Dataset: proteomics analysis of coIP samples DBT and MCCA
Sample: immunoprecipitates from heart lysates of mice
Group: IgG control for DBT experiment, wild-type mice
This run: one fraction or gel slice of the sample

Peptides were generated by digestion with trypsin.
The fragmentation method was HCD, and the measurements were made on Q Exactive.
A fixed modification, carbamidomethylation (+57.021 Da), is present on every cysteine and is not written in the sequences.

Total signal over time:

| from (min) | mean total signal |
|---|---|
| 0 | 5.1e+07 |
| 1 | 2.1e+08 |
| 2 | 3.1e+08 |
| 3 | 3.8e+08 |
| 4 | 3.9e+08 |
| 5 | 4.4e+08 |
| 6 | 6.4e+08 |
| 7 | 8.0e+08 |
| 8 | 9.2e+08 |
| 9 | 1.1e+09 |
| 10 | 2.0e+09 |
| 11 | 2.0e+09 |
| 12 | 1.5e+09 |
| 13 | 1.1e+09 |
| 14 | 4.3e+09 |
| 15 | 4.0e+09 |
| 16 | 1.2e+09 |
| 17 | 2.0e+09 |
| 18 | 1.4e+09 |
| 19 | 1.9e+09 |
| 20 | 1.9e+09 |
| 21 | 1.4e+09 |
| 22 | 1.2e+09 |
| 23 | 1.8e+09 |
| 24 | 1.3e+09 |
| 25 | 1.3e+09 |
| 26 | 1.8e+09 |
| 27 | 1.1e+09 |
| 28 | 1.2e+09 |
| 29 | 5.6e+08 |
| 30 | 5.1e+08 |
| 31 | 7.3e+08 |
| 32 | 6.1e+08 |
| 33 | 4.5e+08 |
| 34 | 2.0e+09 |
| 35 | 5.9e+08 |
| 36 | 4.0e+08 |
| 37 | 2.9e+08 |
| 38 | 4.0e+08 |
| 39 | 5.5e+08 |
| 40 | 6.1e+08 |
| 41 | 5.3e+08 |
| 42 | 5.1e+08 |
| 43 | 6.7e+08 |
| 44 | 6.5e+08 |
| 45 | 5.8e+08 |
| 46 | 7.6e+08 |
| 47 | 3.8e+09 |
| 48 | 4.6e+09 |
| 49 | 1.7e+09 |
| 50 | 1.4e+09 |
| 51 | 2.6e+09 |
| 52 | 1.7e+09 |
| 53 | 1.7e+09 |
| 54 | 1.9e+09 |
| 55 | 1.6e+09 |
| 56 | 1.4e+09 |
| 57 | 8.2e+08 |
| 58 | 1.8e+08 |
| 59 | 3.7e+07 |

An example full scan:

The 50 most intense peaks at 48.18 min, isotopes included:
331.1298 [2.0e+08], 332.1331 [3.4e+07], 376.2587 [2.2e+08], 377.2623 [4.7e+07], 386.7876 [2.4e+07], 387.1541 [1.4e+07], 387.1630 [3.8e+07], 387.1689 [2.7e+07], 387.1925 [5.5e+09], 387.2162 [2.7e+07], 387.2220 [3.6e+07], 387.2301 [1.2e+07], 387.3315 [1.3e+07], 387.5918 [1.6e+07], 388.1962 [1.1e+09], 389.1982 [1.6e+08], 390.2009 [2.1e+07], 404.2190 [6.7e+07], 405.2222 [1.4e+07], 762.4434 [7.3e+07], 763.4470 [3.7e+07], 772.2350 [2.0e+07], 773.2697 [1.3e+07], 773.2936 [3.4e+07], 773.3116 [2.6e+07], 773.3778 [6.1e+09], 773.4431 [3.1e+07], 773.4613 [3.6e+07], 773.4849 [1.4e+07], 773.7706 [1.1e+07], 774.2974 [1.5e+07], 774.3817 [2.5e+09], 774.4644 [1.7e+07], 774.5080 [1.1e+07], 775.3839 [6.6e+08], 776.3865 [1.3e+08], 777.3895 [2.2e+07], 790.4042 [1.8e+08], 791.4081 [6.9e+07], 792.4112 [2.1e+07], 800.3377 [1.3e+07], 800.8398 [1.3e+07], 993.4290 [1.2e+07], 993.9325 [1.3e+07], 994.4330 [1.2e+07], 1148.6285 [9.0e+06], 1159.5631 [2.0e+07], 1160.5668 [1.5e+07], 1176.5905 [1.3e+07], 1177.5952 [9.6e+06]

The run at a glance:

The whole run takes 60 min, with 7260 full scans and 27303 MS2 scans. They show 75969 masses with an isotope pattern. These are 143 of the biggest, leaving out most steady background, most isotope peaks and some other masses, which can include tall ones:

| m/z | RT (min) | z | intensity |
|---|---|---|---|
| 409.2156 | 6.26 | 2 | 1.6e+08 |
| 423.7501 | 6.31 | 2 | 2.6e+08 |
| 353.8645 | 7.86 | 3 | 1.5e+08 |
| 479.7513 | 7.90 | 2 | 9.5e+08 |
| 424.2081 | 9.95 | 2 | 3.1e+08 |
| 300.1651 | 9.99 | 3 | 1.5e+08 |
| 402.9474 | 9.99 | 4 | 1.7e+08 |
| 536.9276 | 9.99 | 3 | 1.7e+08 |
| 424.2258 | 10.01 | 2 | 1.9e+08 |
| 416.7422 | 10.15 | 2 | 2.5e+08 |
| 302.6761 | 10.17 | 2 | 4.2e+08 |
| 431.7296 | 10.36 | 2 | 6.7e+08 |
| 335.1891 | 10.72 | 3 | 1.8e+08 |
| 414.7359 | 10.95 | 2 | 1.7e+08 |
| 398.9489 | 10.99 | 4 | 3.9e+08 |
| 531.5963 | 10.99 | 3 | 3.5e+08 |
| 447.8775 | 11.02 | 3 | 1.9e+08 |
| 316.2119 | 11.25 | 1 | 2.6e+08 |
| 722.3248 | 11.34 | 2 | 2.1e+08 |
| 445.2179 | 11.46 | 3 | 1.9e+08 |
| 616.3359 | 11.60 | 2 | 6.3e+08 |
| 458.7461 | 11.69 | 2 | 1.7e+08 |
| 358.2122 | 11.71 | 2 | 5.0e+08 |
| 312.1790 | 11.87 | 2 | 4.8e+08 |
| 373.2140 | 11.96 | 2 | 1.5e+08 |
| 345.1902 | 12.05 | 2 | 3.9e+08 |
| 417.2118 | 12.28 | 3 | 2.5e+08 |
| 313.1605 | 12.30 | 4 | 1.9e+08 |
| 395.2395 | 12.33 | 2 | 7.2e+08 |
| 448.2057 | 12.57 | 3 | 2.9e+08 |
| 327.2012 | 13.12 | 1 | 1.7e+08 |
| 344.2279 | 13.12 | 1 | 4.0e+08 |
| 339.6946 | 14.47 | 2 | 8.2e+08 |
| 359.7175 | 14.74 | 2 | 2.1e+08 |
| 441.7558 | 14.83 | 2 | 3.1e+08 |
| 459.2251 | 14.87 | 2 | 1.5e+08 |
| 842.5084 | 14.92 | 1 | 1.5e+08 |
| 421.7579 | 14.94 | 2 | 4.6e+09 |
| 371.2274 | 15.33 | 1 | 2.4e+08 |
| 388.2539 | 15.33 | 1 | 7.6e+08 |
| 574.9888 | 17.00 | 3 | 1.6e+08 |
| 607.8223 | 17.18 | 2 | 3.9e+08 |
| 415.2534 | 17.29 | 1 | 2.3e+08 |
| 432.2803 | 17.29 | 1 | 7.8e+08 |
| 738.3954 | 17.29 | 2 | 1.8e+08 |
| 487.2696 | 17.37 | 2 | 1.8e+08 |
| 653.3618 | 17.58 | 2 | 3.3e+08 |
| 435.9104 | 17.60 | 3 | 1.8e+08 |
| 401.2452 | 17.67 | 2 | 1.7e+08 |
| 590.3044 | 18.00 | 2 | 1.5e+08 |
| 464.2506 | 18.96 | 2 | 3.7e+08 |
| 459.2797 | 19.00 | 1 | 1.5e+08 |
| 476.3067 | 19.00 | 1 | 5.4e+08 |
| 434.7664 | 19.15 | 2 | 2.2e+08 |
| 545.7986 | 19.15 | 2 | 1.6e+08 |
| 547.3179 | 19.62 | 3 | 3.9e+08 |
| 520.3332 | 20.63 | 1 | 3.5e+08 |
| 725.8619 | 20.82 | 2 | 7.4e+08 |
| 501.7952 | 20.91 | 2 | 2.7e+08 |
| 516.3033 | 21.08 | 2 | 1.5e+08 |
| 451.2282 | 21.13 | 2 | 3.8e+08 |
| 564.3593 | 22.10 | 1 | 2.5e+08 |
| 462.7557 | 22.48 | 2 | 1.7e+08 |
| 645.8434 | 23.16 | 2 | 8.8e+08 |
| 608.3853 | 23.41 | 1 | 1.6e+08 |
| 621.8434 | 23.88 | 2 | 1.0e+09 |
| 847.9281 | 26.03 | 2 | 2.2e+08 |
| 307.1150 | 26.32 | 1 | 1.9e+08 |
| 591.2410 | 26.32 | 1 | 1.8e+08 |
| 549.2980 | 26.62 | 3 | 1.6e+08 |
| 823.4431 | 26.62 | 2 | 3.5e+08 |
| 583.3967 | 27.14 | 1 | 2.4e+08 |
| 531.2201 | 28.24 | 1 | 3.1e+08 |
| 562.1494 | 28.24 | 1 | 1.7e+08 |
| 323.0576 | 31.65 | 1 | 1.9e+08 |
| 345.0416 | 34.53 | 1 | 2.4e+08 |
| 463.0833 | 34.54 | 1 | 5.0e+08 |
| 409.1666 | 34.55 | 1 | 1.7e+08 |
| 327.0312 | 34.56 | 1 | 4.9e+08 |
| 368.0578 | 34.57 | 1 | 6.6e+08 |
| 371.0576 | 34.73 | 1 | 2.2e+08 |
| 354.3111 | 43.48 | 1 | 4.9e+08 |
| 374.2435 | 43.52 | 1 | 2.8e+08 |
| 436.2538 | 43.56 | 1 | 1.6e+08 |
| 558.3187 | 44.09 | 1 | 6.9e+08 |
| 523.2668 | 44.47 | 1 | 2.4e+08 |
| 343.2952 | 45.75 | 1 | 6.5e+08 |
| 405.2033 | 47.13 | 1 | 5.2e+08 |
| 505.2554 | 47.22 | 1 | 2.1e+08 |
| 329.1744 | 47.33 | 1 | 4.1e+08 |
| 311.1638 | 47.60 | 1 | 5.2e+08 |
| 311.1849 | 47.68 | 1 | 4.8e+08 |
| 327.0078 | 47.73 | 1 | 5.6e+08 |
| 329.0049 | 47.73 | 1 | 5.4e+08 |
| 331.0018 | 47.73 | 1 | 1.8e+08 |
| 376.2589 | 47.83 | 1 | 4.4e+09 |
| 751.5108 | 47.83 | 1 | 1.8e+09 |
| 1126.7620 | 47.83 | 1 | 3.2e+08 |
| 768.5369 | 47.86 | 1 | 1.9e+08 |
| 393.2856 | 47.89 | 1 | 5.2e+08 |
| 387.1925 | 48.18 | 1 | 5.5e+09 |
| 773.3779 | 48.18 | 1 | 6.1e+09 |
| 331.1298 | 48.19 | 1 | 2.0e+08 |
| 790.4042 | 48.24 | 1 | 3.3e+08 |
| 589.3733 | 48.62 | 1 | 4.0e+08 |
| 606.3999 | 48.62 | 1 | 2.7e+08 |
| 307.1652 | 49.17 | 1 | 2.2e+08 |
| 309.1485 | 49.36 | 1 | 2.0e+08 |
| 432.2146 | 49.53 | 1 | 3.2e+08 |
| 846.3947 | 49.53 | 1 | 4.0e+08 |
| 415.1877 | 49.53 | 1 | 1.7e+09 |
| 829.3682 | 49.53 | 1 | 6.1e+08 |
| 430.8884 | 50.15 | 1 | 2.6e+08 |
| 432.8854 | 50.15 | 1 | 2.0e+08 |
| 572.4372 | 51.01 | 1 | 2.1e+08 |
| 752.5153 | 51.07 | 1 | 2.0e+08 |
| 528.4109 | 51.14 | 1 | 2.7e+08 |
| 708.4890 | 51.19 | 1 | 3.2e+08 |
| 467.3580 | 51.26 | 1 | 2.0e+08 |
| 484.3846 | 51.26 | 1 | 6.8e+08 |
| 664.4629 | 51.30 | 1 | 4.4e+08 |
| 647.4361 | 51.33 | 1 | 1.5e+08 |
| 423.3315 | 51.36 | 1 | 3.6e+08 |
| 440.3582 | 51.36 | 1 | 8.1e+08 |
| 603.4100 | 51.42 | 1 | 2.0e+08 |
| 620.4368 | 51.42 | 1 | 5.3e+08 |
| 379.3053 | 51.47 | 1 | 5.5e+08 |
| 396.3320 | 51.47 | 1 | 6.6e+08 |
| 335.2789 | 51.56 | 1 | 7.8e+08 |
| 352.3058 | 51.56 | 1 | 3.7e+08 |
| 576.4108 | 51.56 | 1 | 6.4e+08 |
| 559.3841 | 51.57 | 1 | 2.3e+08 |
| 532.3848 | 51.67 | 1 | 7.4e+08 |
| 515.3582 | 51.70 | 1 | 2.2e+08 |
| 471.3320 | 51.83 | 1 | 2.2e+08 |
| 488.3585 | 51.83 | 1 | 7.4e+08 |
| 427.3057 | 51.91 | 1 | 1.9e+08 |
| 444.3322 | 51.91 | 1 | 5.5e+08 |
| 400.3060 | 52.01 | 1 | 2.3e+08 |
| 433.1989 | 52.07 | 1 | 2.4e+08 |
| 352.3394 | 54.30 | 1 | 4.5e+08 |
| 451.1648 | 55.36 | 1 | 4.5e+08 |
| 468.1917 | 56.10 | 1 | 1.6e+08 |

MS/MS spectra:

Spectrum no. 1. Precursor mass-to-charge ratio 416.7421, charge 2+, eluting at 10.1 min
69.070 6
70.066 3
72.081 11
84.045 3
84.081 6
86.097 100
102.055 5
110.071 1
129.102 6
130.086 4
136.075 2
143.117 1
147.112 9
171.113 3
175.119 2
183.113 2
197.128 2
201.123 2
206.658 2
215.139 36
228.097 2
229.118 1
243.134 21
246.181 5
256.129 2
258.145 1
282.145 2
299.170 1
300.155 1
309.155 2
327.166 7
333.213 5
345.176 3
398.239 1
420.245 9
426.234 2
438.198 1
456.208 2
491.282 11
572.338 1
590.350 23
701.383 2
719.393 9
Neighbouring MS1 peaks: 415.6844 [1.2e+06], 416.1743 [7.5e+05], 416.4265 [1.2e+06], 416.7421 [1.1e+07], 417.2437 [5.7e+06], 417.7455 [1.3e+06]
Call: IEVASSVK
Probability: 99%
Assignments:
69.070 6 ?
70.066 3 ?
72.081 11 immonium V
84.045 3 immonium E-H2O
84.081 6 immonium K-NH3
86.097 100 immonium L/I
102.055 5 immonium E
110.071 1 ?
129.102 6 y1-H2O
130.086 4 y1-NH3
136.075 2 ?
143.117 1 VA-CO internal
147.112 9 y1
171.113 3 VA internal
175.119 2 ?
183.113 2 ?
197.128 2 ?
201.123 2 EV-CO internal
206.658 2 ?
215.139 36 a2
228.097 2 ?
229.118 1 EV internal
243.134 21 b2
246.181 5 y2
256.129 2 ?
258.145 1 VAS internal
282.145 2 EVA-H2O internal
299.170 1 ?
300.155 1 EVA internal
309.155 2 ?
327.166 7 ?
333.213 5 y3
345.176 3 VASS internal
398.239 1 ?
420.245 9 y4
426.234 2 ?
438.198 1 ?
456.208 2 ?
491.282 11 y5
572.338 1 y6-H2O
590.350 23 y6
701.383 2 y7-H2O
719.393 9 y7

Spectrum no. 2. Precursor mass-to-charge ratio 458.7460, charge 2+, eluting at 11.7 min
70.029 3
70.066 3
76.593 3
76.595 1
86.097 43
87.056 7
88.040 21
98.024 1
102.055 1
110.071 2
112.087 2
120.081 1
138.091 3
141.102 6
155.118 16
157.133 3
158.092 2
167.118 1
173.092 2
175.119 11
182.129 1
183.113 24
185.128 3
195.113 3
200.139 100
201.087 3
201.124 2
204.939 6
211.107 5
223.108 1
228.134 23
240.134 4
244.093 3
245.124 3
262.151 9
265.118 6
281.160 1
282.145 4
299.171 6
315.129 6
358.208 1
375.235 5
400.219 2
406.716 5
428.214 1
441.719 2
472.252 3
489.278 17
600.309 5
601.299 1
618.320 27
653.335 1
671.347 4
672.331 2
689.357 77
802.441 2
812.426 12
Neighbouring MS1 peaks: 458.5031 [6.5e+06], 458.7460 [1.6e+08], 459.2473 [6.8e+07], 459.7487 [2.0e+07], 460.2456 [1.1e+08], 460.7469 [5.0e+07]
Call: NLAENISR
Probability: 99%
Assignments:
70.029 3 ?
70.066 3 ?
76.593 3 ?
76.595 1 ?
86.097 43 immonium L/I
87.056 7 a1
88.040 21 ?
98.024 1 ?
102.055 1 immonium E
110.071 2 ?
112.087 2 immonium R-NH3
120.081 1 ?
138.091 3 ?
141.102 6 ?
155.118 16 ?
157.133 3 LA-CO internal
158.092 2 y1-NH3
167.118 1 ?
173.092 2 AE-CO internal
175.119 11 y1
182.129 1 ?
183.113 24 IS-H2O internal
185.128 3 LA internal
195.113 3 ?
200.139 100 a2
201.087 3 AE internal
201.124 2 IS internal
204.939 6 ?
211.107 5 b2-NH3
223.108 1 ?
228.134 23 b2
240.134 4 ?
244.093 3 EN internal
245.124 3 y2-NH3
262.151 9 y2
265.118 6 ?
281.160 1 b3-H2O
282.145 4 b3-NH3
299.171 6 b3
315.129 6 AEN internal
358.208 1 y3-NH3
375.235 5 y3
400.219 2 a4
406.716 5 ?
428.214 1 b4
441.719 2 ?
472.252 3 y4-NH3
489.278 17 y4
600.309 5 y5-H2O
601.299 1 y5-NH3
618.320 27 y5
653.335 1 ?
671.347 4 y6-H2O
672.331 2 y6-NH3
689.357 77 y6
802.441 2 y7
812.426 12 ?

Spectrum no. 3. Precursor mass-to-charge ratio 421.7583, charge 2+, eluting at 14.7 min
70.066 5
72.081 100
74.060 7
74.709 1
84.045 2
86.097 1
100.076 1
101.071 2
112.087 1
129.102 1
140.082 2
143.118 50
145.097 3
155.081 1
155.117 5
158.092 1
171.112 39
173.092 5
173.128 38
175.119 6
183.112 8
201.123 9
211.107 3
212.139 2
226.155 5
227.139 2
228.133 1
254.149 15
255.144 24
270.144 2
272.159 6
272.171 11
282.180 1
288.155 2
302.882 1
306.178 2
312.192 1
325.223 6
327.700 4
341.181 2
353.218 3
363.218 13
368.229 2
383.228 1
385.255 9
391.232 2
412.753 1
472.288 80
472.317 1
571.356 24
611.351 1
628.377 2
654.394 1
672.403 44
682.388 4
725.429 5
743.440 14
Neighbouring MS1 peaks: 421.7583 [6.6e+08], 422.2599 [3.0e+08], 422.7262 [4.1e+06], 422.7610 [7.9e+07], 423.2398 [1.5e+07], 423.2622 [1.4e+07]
Call: VATVSLPR
Probability: 99%
Assignments:
70.066 5 immonium P
72.081 100 immonium V
74.060 7 immonium T
74.709 1 ?
84.045 2 ?
86.097 1 immonium L/I
100.076 1 ?
101.071 2 ?
112.087 1 immonium R-NH3
129.102 1 ?
140.082 2 ?
143.118 50 a2
145.097 3 AT-CO internal
155.081 1 AT-H2O internal
155.117 5 ?
158.092 1 y1-NH3
171.112 39 b2
173.092 5 AT internal
173.128 38 TV-CO internal
175.119 6 y1
183.112 8 TV-H2O internal
201.123 9 TV internal
211.107 3 ?
212.139 2 ?
226.155 5 ?
227.139 2 ?
228.133 1 y4-NH3²⁺
254.149 15 b3-H2O
255.144 24 y2-NH3
270.144 2 TVS-H2O internal
272.159 6 b3
272.171 11 y2
282.180 1 ?
288.155 2 TVS internal
302.882 1 ?
306.178 2 ?
312.192 1 ?
325.223 6 ?
327.700 4 y6-H2O²⁺
341.181 2 ?
353.218 3 b4-H2O
363.218 13 y7-H2O²⁺
368.229 2 y3-NH3
383.228 1 ?
385.255 9 y3
391.232 2 ?
412.753 1 prec-H2O²⁺
472.288 80 y4
472.317 1 ?
571.356 24 ?
611.351 1 ?
628.377 2 ?
654.394 1 y6-H2O
672.403 44 y6
682.388 4 ?
725.429 5 y7-H2O
743.440 14 y7

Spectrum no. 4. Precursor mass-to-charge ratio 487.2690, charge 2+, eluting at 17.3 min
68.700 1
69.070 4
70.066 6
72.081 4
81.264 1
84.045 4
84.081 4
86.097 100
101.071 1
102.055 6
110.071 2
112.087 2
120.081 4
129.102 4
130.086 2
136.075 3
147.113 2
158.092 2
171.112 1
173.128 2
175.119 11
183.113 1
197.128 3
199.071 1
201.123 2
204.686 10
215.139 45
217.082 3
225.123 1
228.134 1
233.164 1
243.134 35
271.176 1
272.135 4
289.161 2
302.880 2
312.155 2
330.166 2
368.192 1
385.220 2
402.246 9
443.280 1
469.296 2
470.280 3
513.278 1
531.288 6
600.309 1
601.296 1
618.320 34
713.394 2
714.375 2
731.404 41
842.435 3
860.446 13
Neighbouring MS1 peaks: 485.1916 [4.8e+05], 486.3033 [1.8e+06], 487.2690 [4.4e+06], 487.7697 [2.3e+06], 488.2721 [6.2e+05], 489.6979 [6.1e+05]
Call: IEISELNR
Probability: 99%
Assignments:
68.700 1 ?
69.070 4 ?
70.066 6 ?
72.081 4 ?
81.264 1 ?
84.045 4 immonium E-H2O
84.081 4 ?
86.097 100 immonium L/I
101.071 1 ?
102.055 6 immonium E
110.071 2 ?
112.087 2 immonium R-NH3
120.081 4 ?
129.102 4 ?
130.086 2 ?
136.075 3 ?
147.113 2 ?
158.092 2 y1-NH3
171.112 1 ?
173.128 2 IS-CO internal
175.119 11 y1
183.113 1 IS-H2O internal
197.128 3 ?
199.071 1 SE-H2O internal
201.123 2 IS internal
204.686 10 ?
215.139 45 a2
217.082 3 SE internal
225.123 1 b2-H2O
228.134 1 LN internal
233.164 1 ?
243.134 35 b2
271.176 1 ?
272.135 4 y2-NH3
289.161 2 y2
302.880 2 ?
312.155 2 EIS-H2O internal
330.166 2 EIS internal
368.192 1 ?
385.220 2 y3-NH3
402.246 9 y3
443.280 1 ?
469.296 2 ?
470.280 3 ?
513.278 1 y4-H2O
531.288 6 y4
600.309 1 y5-H2O
601.296 1 y5-NH3
618.320 34 y5
713.394 2 y6-H2O
714.375 2 y6-NH3
731.404 41 y6
842.435 3 y7-H2O
860.446 13 y7

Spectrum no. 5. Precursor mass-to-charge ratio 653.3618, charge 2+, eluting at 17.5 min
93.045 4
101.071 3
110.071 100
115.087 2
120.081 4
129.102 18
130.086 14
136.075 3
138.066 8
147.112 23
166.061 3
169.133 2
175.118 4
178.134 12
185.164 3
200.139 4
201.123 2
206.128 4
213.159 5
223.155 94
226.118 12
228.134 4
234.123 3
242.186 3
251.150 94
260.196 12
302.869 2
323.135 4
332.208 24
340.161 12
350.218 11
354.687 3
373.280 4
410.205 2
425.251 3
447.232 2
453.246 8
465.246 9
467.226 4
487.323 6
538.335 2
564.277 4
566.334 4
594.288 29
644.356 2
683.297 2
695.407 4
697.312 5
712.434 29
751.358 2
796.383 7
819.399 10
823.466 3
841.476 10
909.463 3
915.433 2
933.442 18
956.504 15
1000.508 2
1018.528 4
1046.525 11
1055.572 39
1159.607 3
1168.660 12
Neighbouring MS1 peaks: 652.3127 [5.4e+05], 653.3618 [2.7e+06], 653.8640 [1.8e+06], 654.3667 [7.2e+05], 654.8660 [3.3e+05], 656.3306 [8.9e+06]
Call: HLVDEPQNLIK
Probability: 99%
Assignments:
93.045 4 ?
101.071 3 immonium Q
110.071 100 immonium H
115.087 2 ?
120.081 4 ?
129.102 18 y1-H2O
130.086 14 y1-NH3
136.075 3 ?
138.066 8 ?
147.112 23 y1
166.061 3 ?
169.133 2 ?
175.118 4 ?
178.134 12 ?
185.164 3 LV-CO internal
200.139 4 NL-CO internal
201.123 2 ?
206.128 4 ?
213.159 5 LV internal
223.155 94 a2
226.118 12 PQ internal
228.134 4 NL internal
234.123 3 ?
242.186 3 y2-H2O
251.150 94 b2
260.196 12 y2
302.869 2 ?
323.135 4 ?
332.208 24 b3-H2O
340.161 12 PQN internal
350.218 11 b3
354.687 3 ?
373.280 4 y3
410.205 2 b7²⁺
425.251 3 ?
447.232 2 b4-H2O
453.246 8 PQNL internal
465.246 9 b4
467.226 4 b8²⁺
487.323 6 y4
538.335 2 ?
564.277 4 ?
566.334 4 ?
594.288 29 b5
644.356 2 prec-H2O²⁺
683.297 2 ?
695.407 4 y6-NH3
697.312 5 ?
712.434 29 y6
751.358 2 ?
796.383 7 ?
819.399 10 b7
823.466 3 y7-H2O
841.476 10 y7
909.463 3 ?
915.433 2 b8-H2O
933.442 18 b8
956.504 15 y8
1000.508 2 ?
1018.528 4 a9
1046.525 11 b9
1055.572 39 y9
1159.607 3 b10
1168.660 12 y10

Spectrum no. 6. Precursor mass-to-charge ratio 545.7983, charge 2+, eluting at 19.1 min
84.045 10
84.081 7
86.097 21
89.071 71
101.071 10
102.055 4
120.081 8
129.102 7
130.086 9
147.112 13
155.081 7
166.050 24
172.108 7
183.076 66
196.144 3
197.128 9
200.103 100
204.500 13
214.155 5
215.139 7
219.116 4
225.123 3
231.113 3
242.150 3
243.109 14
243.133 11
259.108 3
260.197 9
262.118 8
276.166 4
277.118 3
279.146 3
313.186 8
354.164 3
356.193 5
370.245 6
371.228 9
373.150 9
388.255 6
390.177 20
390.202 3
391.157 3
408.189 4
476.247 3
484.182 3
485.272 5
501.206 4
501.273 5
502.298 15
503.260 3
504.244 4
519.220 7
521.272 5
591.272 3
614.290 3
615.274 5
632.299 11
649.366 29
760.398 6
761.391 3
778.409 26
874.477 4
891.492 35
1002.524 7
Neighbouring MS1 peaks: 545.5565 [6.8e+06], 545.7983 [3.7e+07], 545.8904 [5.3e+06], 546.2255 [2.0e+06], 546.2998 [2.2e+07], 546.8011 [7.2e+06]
Call: AQLEFNQIK
Probability: 99%
Assignments:
84.045 10 immonium E-H2O
84.081 7 immonium K-NH3
86.097 21 immonium L/I
89.071 71 ?
101.071 10 immonium Q
102.055 4 immonium E
120.081 8 immonium F
129.102 7 y1-H2O
130.086 9 y1-NH3
147.112 13 y1
155.081 7 ?
166.050 24 ?
172.108 7 a2
183.076 66 b2-NH3
196.144 3 ?
197.128 9 ?
200.103 100 b2
204.500 13 ?
214.155 5 QL-CO internal
215.139 7 LE-CO internal
219.116 4 ?
225.123 3 LE-H2O internal
231.113 3 ?
242.150 3 QL internal
243.109 14 NQ internal
243.133 11 LE internal
259.108 3 EF-H2O internal
260.197 9 y2
262.118 8 FN internal
276.166 4 ?
277.118 3 EF internal
279.146 3 ?
313.186 8 b3
354.164 3 ?
356.193 5 NQI internal
370.245 6 y3-H2O
371.228 9 y3-NH3
373.150 9 ?
388.255 6 y3
390.177 20 FNQ internal
390.202 3 LEF internal
391.157 3 ?
408.189 4 ?
476.247 3 ?
484.182 3 ?
485.272 5 y4-NH3
501.206 4 ?
501.273 5 y8-H2O²⁺
502.298 15 y4
503.260 3 FNQI internal
504.244 4 LEFN internal
519.220 7 EFNQ internal
521.272 5 ?
591.272 3 ?
614.290 3 ?
615.274 5 ?
632.299 11 ?
649.366 29 y5
760.398 6 y6-H2O
761.391 3 ?
778.409 26 y6
874.477 4 ?
891.492 35 y7
1002.524 7 y8-NH3

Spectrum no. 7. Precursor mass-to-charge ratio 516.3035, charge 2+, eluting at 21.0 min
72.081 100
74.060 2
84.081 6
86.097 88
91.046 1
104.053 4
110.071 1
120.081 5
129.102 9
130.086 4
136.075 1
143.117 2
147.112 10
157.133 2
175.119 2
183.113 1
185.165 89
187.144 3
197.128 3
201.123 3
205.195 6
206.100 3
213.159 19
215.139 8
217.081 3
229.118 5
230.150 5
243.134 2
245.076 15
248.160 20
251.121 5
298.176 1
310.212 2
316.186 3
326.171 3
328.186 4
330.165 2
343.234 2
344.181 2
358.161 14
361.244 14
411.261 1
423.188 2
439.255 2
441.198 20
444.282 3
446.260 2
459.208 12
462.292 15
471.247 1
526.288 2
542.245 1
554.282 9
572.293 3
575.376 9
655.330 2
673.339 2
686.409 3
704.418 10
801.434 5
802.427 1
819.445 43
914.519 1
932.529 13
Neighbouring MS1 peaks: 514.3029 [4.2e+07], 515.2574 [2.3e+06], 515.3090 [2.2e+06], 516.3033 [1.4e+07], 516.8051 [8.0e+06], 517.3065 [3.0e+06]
Call: VLDELTLTK
Probability: 99%
Assignments:
72.081 100 immonium V
74.060 2 immonium T
84.081 6 immonium K-NH3
86.097 88 immonium L/I
91.046 1 ?
104.053 4 ?
110.071 1 ?
120.081 5 ?
129.102 9 y1-H2O
130.086 4 y1-NH3
136.075 1 ?
143.117 2 ?
147.112 10 y1
157.133 2 ?
175.119 2 ?
183.113 1 ?
185.165 89 a2
187.144 3 LT-CO internal
197.128 3 LT-H2O internal
201.123 3 LD-CO internal
205.195 6 ?
206.100 3 ?
213.159 19 b2
215.139 8 LT internal
217.081 3 DE-CO internal
229.118 5 LD internal
230.150 5 y2-H2O
243.134 2 EL internal
245.076 15 DE internal
248.160 20 y2
251.121 5 ?
298.176 1 TLT-H2O internal
310.212 2 ?
316.186 3 TLT internal
326.171 3 ELT-H2O internal
328.186 4 b3
330.165 2 ?
343.234 2 y3-H2O
344.181 2 ELT internal
358.161 14 LDE internal
361.244 14 y3
411.261 1 ?
423.188 2 ?
439.255 2 ?
441.198 20 ?
444.282 3 y4-H2O
446.260 2 ?
459.208 12 DELT internal
462.292 15 y4
471.247 1 LDEL internal
526.288 2 ?
542.245 1 ?
554.282 9 ?
572.293 3 ?
575.376 9 y5
655.330 2 ?
673.339 2 ?
686.409 3 y6-H2O
704.418 10 y6
801.434 5 y7-H2O
802.427 1 ?
819.445 43 y7
914.519 1 y8-H2O
932.529 13 y8

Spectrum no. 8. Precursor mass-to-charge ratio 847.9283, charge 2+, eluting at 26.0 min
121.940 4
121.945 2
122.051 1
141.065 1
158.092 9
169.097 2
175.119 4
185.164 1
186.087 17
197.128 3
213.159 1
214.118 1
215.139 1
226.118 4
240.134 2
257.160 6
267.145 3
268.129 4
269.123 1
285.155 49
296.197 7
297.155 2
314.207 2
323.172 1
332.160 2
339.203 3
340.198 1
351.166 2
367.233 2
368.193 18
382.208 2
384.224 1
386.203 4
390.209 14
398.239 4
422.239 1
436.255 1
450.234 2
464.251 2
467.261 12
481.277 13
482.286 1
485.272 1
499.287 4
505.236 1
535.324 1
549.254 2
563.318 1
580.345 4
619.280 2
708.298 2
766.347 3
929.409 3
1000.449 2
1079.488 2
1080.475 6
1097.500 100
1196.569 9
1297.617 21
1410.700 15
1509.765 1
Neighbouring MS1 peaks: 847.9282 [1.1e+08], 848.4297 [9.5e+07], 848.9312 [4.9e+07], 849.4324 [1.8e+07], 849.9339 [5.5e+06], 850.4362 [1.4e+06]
Call: NAVITVPAYFNDSQR
Probability: 99%
Assignments:
121.940 4 ?
121.945 2 ?
122.051 1 ?
141.065 1 ?
158.092 9 a2
169.097 2 PA internal
175.119 4 y1
185.164 1 VI-CO internal
186.087 17 b2
197.128 3 VP internal
213.159 1 VI internal
214.118 1 ?
215.139 1 IT internal
226.118 4 ?
240.134 2 ?
257.160 6 a3
267.145 3 b3-H2O
268.129 4 b3-NH3
269.123 1 ?
285.155 49 b3
296.197 7 VIT-H2O internal
297.155 2 ?
314.207 2 VIT internal
323.172 1 ?
332.160 2 PAY internal
339.203 3 ?
340.198 1 ?
351.166 2 ?
367.233 2 ?
368.193 18 ?
382.208 2 ?
384.224 1 ?
386.203 4 ?
390.209 14 y3
398.239 4 b4
422.239 1 ?
436.255 1 ?
450.234 2 ?
464.251 2 ?
467.261 12 ?
481.277 13 b5-H2O
482.286 1 ?
485.272 1 ?
499.287 4 b5
505.236 1 y4
535.324 1 ?
549.254 2 y9²⁺
563.318 1 ?
580.345 4 b6-H2O
619.280 2 y5
708.298 2 PAYFND internal
766.347 3 y6
929.409 3 y7
1000.449 2 y8
1079.488 2 y9-H2O
1080.475 6 y9-NH3
1097.500 100 y9
1196.569 9 y10
1297.617 21 y11
1410.700 15 y12
1509.765 1 y13

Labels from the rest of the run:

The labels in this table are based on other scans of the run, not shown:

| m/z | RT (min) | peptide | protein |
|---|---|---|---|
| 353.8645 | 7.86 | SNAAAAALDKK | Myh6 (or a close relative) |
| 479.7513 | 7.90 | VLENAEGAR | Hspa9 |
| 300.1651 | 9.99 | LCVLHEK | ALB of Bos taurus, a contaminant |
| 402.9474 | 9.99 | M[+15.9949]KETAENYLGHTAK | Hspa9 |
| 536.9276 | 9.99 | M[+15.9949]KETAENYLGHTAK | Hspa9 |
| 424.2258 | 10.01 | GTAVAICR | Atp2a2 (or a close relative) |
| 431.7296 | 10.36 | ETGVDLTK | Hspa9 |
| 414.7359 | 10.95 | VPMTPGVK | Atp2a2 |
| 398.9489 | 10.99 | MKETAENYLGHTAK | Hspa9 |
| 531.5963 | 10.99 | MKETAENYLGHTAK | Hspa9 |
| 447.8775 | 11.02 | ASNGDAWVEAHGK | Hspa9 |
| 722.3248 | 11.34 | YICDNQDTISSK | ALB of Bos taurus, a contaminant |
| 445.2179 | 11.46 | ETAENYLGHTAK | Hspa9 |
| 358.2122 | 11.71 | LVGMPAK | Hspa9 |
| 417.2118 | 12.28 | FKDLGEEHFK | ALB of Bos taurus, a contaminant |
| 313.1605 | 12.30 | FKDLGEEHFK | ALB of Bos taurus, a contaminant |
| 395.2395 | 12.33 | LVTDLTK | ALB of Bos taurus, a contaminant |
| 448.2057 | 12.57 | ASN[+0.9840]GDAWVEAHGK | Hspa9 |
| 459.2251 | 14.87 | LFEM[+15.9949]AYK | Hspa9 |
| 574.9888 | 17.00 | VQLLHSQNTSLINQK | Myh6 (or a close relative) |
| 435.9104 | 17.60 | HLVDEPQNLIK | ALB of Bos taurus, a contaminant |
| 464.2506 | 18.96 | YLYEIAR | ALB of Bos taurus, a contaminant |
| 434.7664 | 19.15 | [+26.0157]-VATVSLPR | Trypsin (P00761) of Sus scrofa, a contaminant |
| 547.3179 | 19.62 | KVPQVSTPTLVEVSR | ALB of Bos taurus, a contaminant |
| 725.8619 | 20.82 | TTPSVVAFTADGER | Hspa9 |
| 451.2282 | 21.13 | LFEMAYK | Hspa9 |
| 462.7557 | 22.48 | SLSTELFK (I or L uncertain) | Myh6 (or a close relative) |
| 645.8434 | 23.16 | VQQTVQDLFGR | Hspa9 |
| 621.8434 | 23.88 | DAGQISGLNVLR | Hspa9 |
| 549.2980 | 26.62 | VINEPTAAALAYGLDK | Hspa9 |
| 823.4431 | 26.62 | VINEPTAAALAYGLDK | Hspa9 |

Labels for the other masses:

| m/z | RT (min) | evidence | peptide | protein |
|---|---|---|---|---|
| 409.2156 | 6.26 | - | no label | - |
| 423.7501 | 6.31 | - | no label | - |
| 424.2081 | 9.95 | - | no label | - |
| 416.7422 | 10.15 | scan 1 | IEVASSVK | Atp2a2 |
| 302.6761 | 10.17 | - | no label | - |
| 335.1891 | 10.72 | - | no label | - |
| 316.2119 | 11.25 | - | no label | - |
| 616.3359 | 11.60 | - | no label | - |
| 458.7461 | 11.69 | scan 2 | NLAENISR | Pygm (or a close relative) |
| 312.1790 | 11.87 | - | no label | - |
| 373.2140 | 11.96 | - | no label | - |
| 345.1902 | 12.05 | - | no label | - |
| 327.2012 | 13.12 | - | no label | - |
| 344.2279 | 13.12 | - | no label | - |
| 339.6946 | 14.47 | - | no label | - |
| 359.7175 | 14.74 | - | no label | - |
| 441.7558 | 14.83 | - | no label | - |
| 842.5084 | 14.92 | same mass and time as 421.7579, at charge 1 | VATVSLPR | Trypsin (P00761) of Sus scrofa, a contaminant |
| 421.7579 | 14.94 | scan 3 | VATVSLPR | Trypsin (P00761) of Sus scrofa, a contaminant |
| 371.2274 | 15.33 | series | likely a PEG-type polymer or detergent, in a series with steps of C2H4O | - |
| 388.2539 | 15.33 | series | likely a PEG-type polymer or detergent, in a series with steps of C2H4O | - |
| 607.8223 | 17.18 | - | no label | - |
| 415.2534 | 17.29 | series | likely a PEG-type polymer or detergent, in a series with steps of C2H4O | - |
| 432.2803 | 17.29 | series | likely a PEG-type polymer or detergent, in a series with steps of C2H4O | - |
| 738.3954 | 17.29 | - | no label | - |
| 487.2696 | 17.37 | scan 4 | IEISELNR | KRT1 of Homo sapiens (or a close relative), a contaminant |
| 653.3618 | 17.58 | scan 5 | HLVDEPQNLIK | ALB of Bos taurus, a contaminant |
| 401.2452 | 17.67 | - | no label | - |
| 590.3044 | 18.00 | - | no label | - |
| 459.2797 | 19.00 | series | likely a PEG-type polymer or detergent, in a series with steps of C2H4O | - |
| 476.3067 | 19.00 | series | likely a PEG-type polymer or detergent, in a series with steps of C2H4O | - |
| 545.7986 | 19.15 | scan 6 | AQLEFNQIK | Myh6 (or a close relative) |
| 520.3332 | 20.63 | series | likely a PEG-type polymer or detergent, in a series with steps of C2H4O | - |
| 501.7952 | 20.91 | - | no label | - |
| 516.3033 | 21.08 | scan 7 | VLDELTLTK | KRT10 of Homo sapiens (or a close relative), a contaminant |
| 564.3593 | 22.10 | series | likely a PEG-type polymer or detergent, in a series with steps of C2H4O | - |
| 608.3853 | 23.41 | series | likely a PEG-type polymer or detergent, in a series with steps of C2H4O | - |
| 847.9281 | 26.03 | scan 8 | NAVITVPAYFNDSQR | Hspa9 (or a close relative) |
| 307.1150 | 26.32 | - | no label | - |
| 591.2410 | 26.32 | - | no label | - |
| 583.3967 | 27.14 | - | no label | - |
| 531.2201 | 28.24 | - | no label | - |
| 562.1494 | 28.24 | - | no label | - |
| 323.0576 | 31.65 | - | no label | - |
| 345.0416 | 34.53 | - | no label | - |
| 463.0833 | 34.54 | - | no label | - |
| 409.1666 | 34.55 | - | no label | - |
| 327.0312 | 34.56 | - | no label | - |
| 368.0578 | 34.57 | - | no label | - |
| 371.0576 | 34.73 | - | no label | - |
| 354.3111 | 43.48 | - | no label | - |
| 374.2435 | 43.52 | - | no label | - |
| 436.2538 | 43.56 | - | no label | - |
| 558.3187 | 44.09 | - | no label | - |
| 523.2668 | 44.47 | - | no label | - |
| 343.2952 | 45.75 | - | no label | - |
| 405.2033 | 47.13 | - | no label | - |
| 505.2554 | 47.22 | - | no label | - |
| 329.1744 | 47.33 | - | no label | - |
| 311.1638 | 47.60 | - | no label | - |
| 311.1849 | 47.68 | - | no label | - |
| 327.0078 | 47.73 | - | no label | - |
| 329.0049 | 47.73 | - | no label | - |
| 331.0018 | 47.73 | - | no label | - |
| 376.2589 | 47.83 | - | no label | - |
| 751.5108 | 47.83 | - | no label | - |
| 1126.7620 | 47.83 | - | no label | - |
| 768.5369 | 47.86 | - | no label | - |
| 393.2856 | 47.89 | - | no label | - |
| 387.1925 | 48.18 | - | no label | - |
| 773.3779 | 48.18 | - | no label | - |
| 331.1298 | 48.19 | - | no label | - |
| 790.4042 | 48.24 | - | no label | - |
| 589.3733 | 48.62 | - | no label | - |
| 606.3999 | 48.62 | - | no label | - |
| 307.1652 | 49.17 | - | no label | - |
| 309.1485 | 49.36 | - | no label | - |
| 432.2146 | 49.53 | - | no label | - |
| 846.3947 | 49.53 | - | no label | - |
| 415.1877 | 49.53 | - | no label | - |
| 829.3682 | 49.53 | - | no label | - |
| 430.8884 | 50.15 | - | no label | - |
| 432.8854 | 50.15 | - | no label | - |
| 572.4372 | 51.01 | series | likely a PEG-type polymer or detergent, in a series with steps of C2H4O | - |
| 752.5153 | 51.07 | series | likely a PEG-type polymer or detergent, in a series with steps of C2H4O | - |
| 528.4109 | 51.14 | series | likely a PEG-type polymer or detergent, in a series with steps of C2H4O | - |
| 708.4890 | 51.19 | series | likely a PEG-type polymer or detergent, in a series with steps of C2H4O | - |
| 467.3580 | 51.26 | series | likely a PEG-type polymer or detergent, in a series with steps of C2H4O | - |
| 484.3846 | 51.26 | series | likely a PEG-type polymer or detergent, in a series with steps of C2H4O | - |
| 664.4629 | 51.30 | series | likely a PEG-type polymer or detergent, in a series with steps of C2H4O | - |
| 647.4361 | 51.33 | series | likely a PEG-type polymer or detergent, in a series with steps of C2H4O | - |
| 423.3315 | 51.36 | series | likely a PEG-type polymer or detergent, in a series with steps of C2H4O | - |
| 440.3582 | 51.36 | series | likely a PEG-type polymer or detergent, in a series with steps of C2H4O | - |
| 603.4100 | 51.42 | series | likely a PEG-type polymer or detergent, in a series with steps of C2H4O | - |
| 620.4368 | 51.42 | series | likely a PEG-type polymer or detergent, in a series with steps of C2H4O | - |
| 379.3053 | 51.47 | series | likely a PEG-type polymer or detergent, in a series with steps of C2H4O | - |
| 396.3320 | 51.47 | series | likely a PEG-type polymer or detergent, in a series with steps of C2H4O | - |
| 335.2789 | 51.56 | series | likely a PEG-type polymer or detergent, in a series with steps of C2H4O | - |
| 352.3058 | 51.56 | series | likely a PEG-type polymer or detergent, in a series with steps of C2H4O | - |
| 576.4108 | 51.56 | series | likely a PEG-type polymer or detergent, in a series with steps of C2H4O | - |
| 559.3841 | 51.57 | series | likely a PEG-type polymer or detergent, in a series with steps of C2H4O | - |
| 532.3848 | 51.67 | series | likely a PEG-type polymer or detergent, in a series with steps of C2H4O | - |
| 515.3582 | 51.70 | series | likely a PEG-type polymer or detergent, in a series with steps of C2H4O | - |
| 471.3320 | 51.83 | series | likely a PEG-type polymer or detergent, in a series with steps of C2H4O | - |
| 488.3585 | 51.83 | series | likely a PEG-type polymer or detergent, in a series with steps of C2H4O | - |
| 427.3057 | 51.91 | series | likely a PEG-type polymer or detergent, in a series with steps of C2H4O | - |
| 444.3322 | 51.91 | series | likely a PEG-type polymer or detergent, in a series with steps of C2H4O | - |
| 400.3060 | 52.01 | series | likely a PEG-type polymer or detergent, in a series with steps of C2H4O | - |
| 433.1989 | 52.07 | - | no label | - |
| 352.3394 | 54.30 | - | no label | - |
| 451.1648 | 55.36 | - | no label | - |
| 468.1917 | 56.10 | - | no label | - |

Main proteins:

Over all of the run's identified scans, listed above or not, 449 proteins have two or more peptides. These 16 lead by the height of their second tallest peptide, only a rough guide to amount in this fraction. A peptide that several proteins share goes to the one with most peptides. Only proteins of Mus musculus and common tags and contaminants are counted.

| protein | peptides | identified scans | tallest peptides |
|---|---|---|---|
| Stress-70 protein, mitochondrial (Hspa9, P38647) | 83 | 453 | 1.0e+09 9.5e+08 8.8e+08 |
| Albumin (ALB, P02769, Bos taurus), a common contaminant | 62 | 229 | 7.2e+08 4.7e+08 4.4e+08 |
| Sarcoplasmic/endoplasmic reticulum calcium ATPase 2 (Atp2a2, O55143) | 58 | 187 | 2.5e+08 1.9e+08 1.7e+08 |
| Keratin, type II cytoskeletal 1 (KRT1, P04264, Homo sapiens), a common contaminant | 47 | 130 | 2.1e+08 1.9e+08 1.8e+08 |
| Myosin-6 (Myh6, Q02566) | 153 | 402 | 1.7e+08 1.6e+08 1.6e+08 |
| Keratin, type I cytoskeletal 10 (KRT10, P13645, Homo sapiens), a common contaminant | 30 | 74 | 1.7e+08 1.5e+08 1.5e+08 |
| Heat shock cognate 71 kDa protein (Hspa8, P63017) | 44 | 104 | 1.4e+08 1.4e+08 9.1e+07 |
| ADP/ATP translocase 1 (Slc25a4, P48962) | 22 | 46 | 2.5e+08 1.2e+08 5.5e+07 |
| Glycogen phosphorylase, muscle form (Pygm, Q9WUB3) | 59 | 123 | 1.7e+08 1.1e+08 8.9e+07 |
| Keratin, type I cytoskeletal 9 (KRT9, P35527, Homo sapiens), a common contaminant | 25 | 58 | 2.6e+08 1.0e+08 6.3e+07 |
| Trifunctional enzyme subunit alpha, mitochondrial (Hadha, Q8BMS1) | 35 | 90 | 1.4e+08 9.6e+07 9.5e+07 |
| ATP synthase F(1) complex subunit alpha, mitochondrial (Atp5f1a, Q03265) | 34 | 77 | 1.4e+08 9.6e+07 8.1e+07 |
| Alpha-actinin-2 (Actn2, Q9JI91) | 64 | 168 | 1.3e+08 9.4e+07 7.7e+07 |
| Actin, alpha cardiac muscle 1 (Actc1, P68033) (or a close relative) | 19 | 39 | 1.3e+08 8.2e+07 5.0e+07 |
| Immunoglobulin heavy constant mu (Ighm, P01872) | 22 | 48 | 8.9e+07 7.7e+07 6.1e+07 |
| Trypsin (P00761, Sus scrofa), a common contaminant | 7 | 62 | 4.6e+09 7.6e+07 1.5e+07 |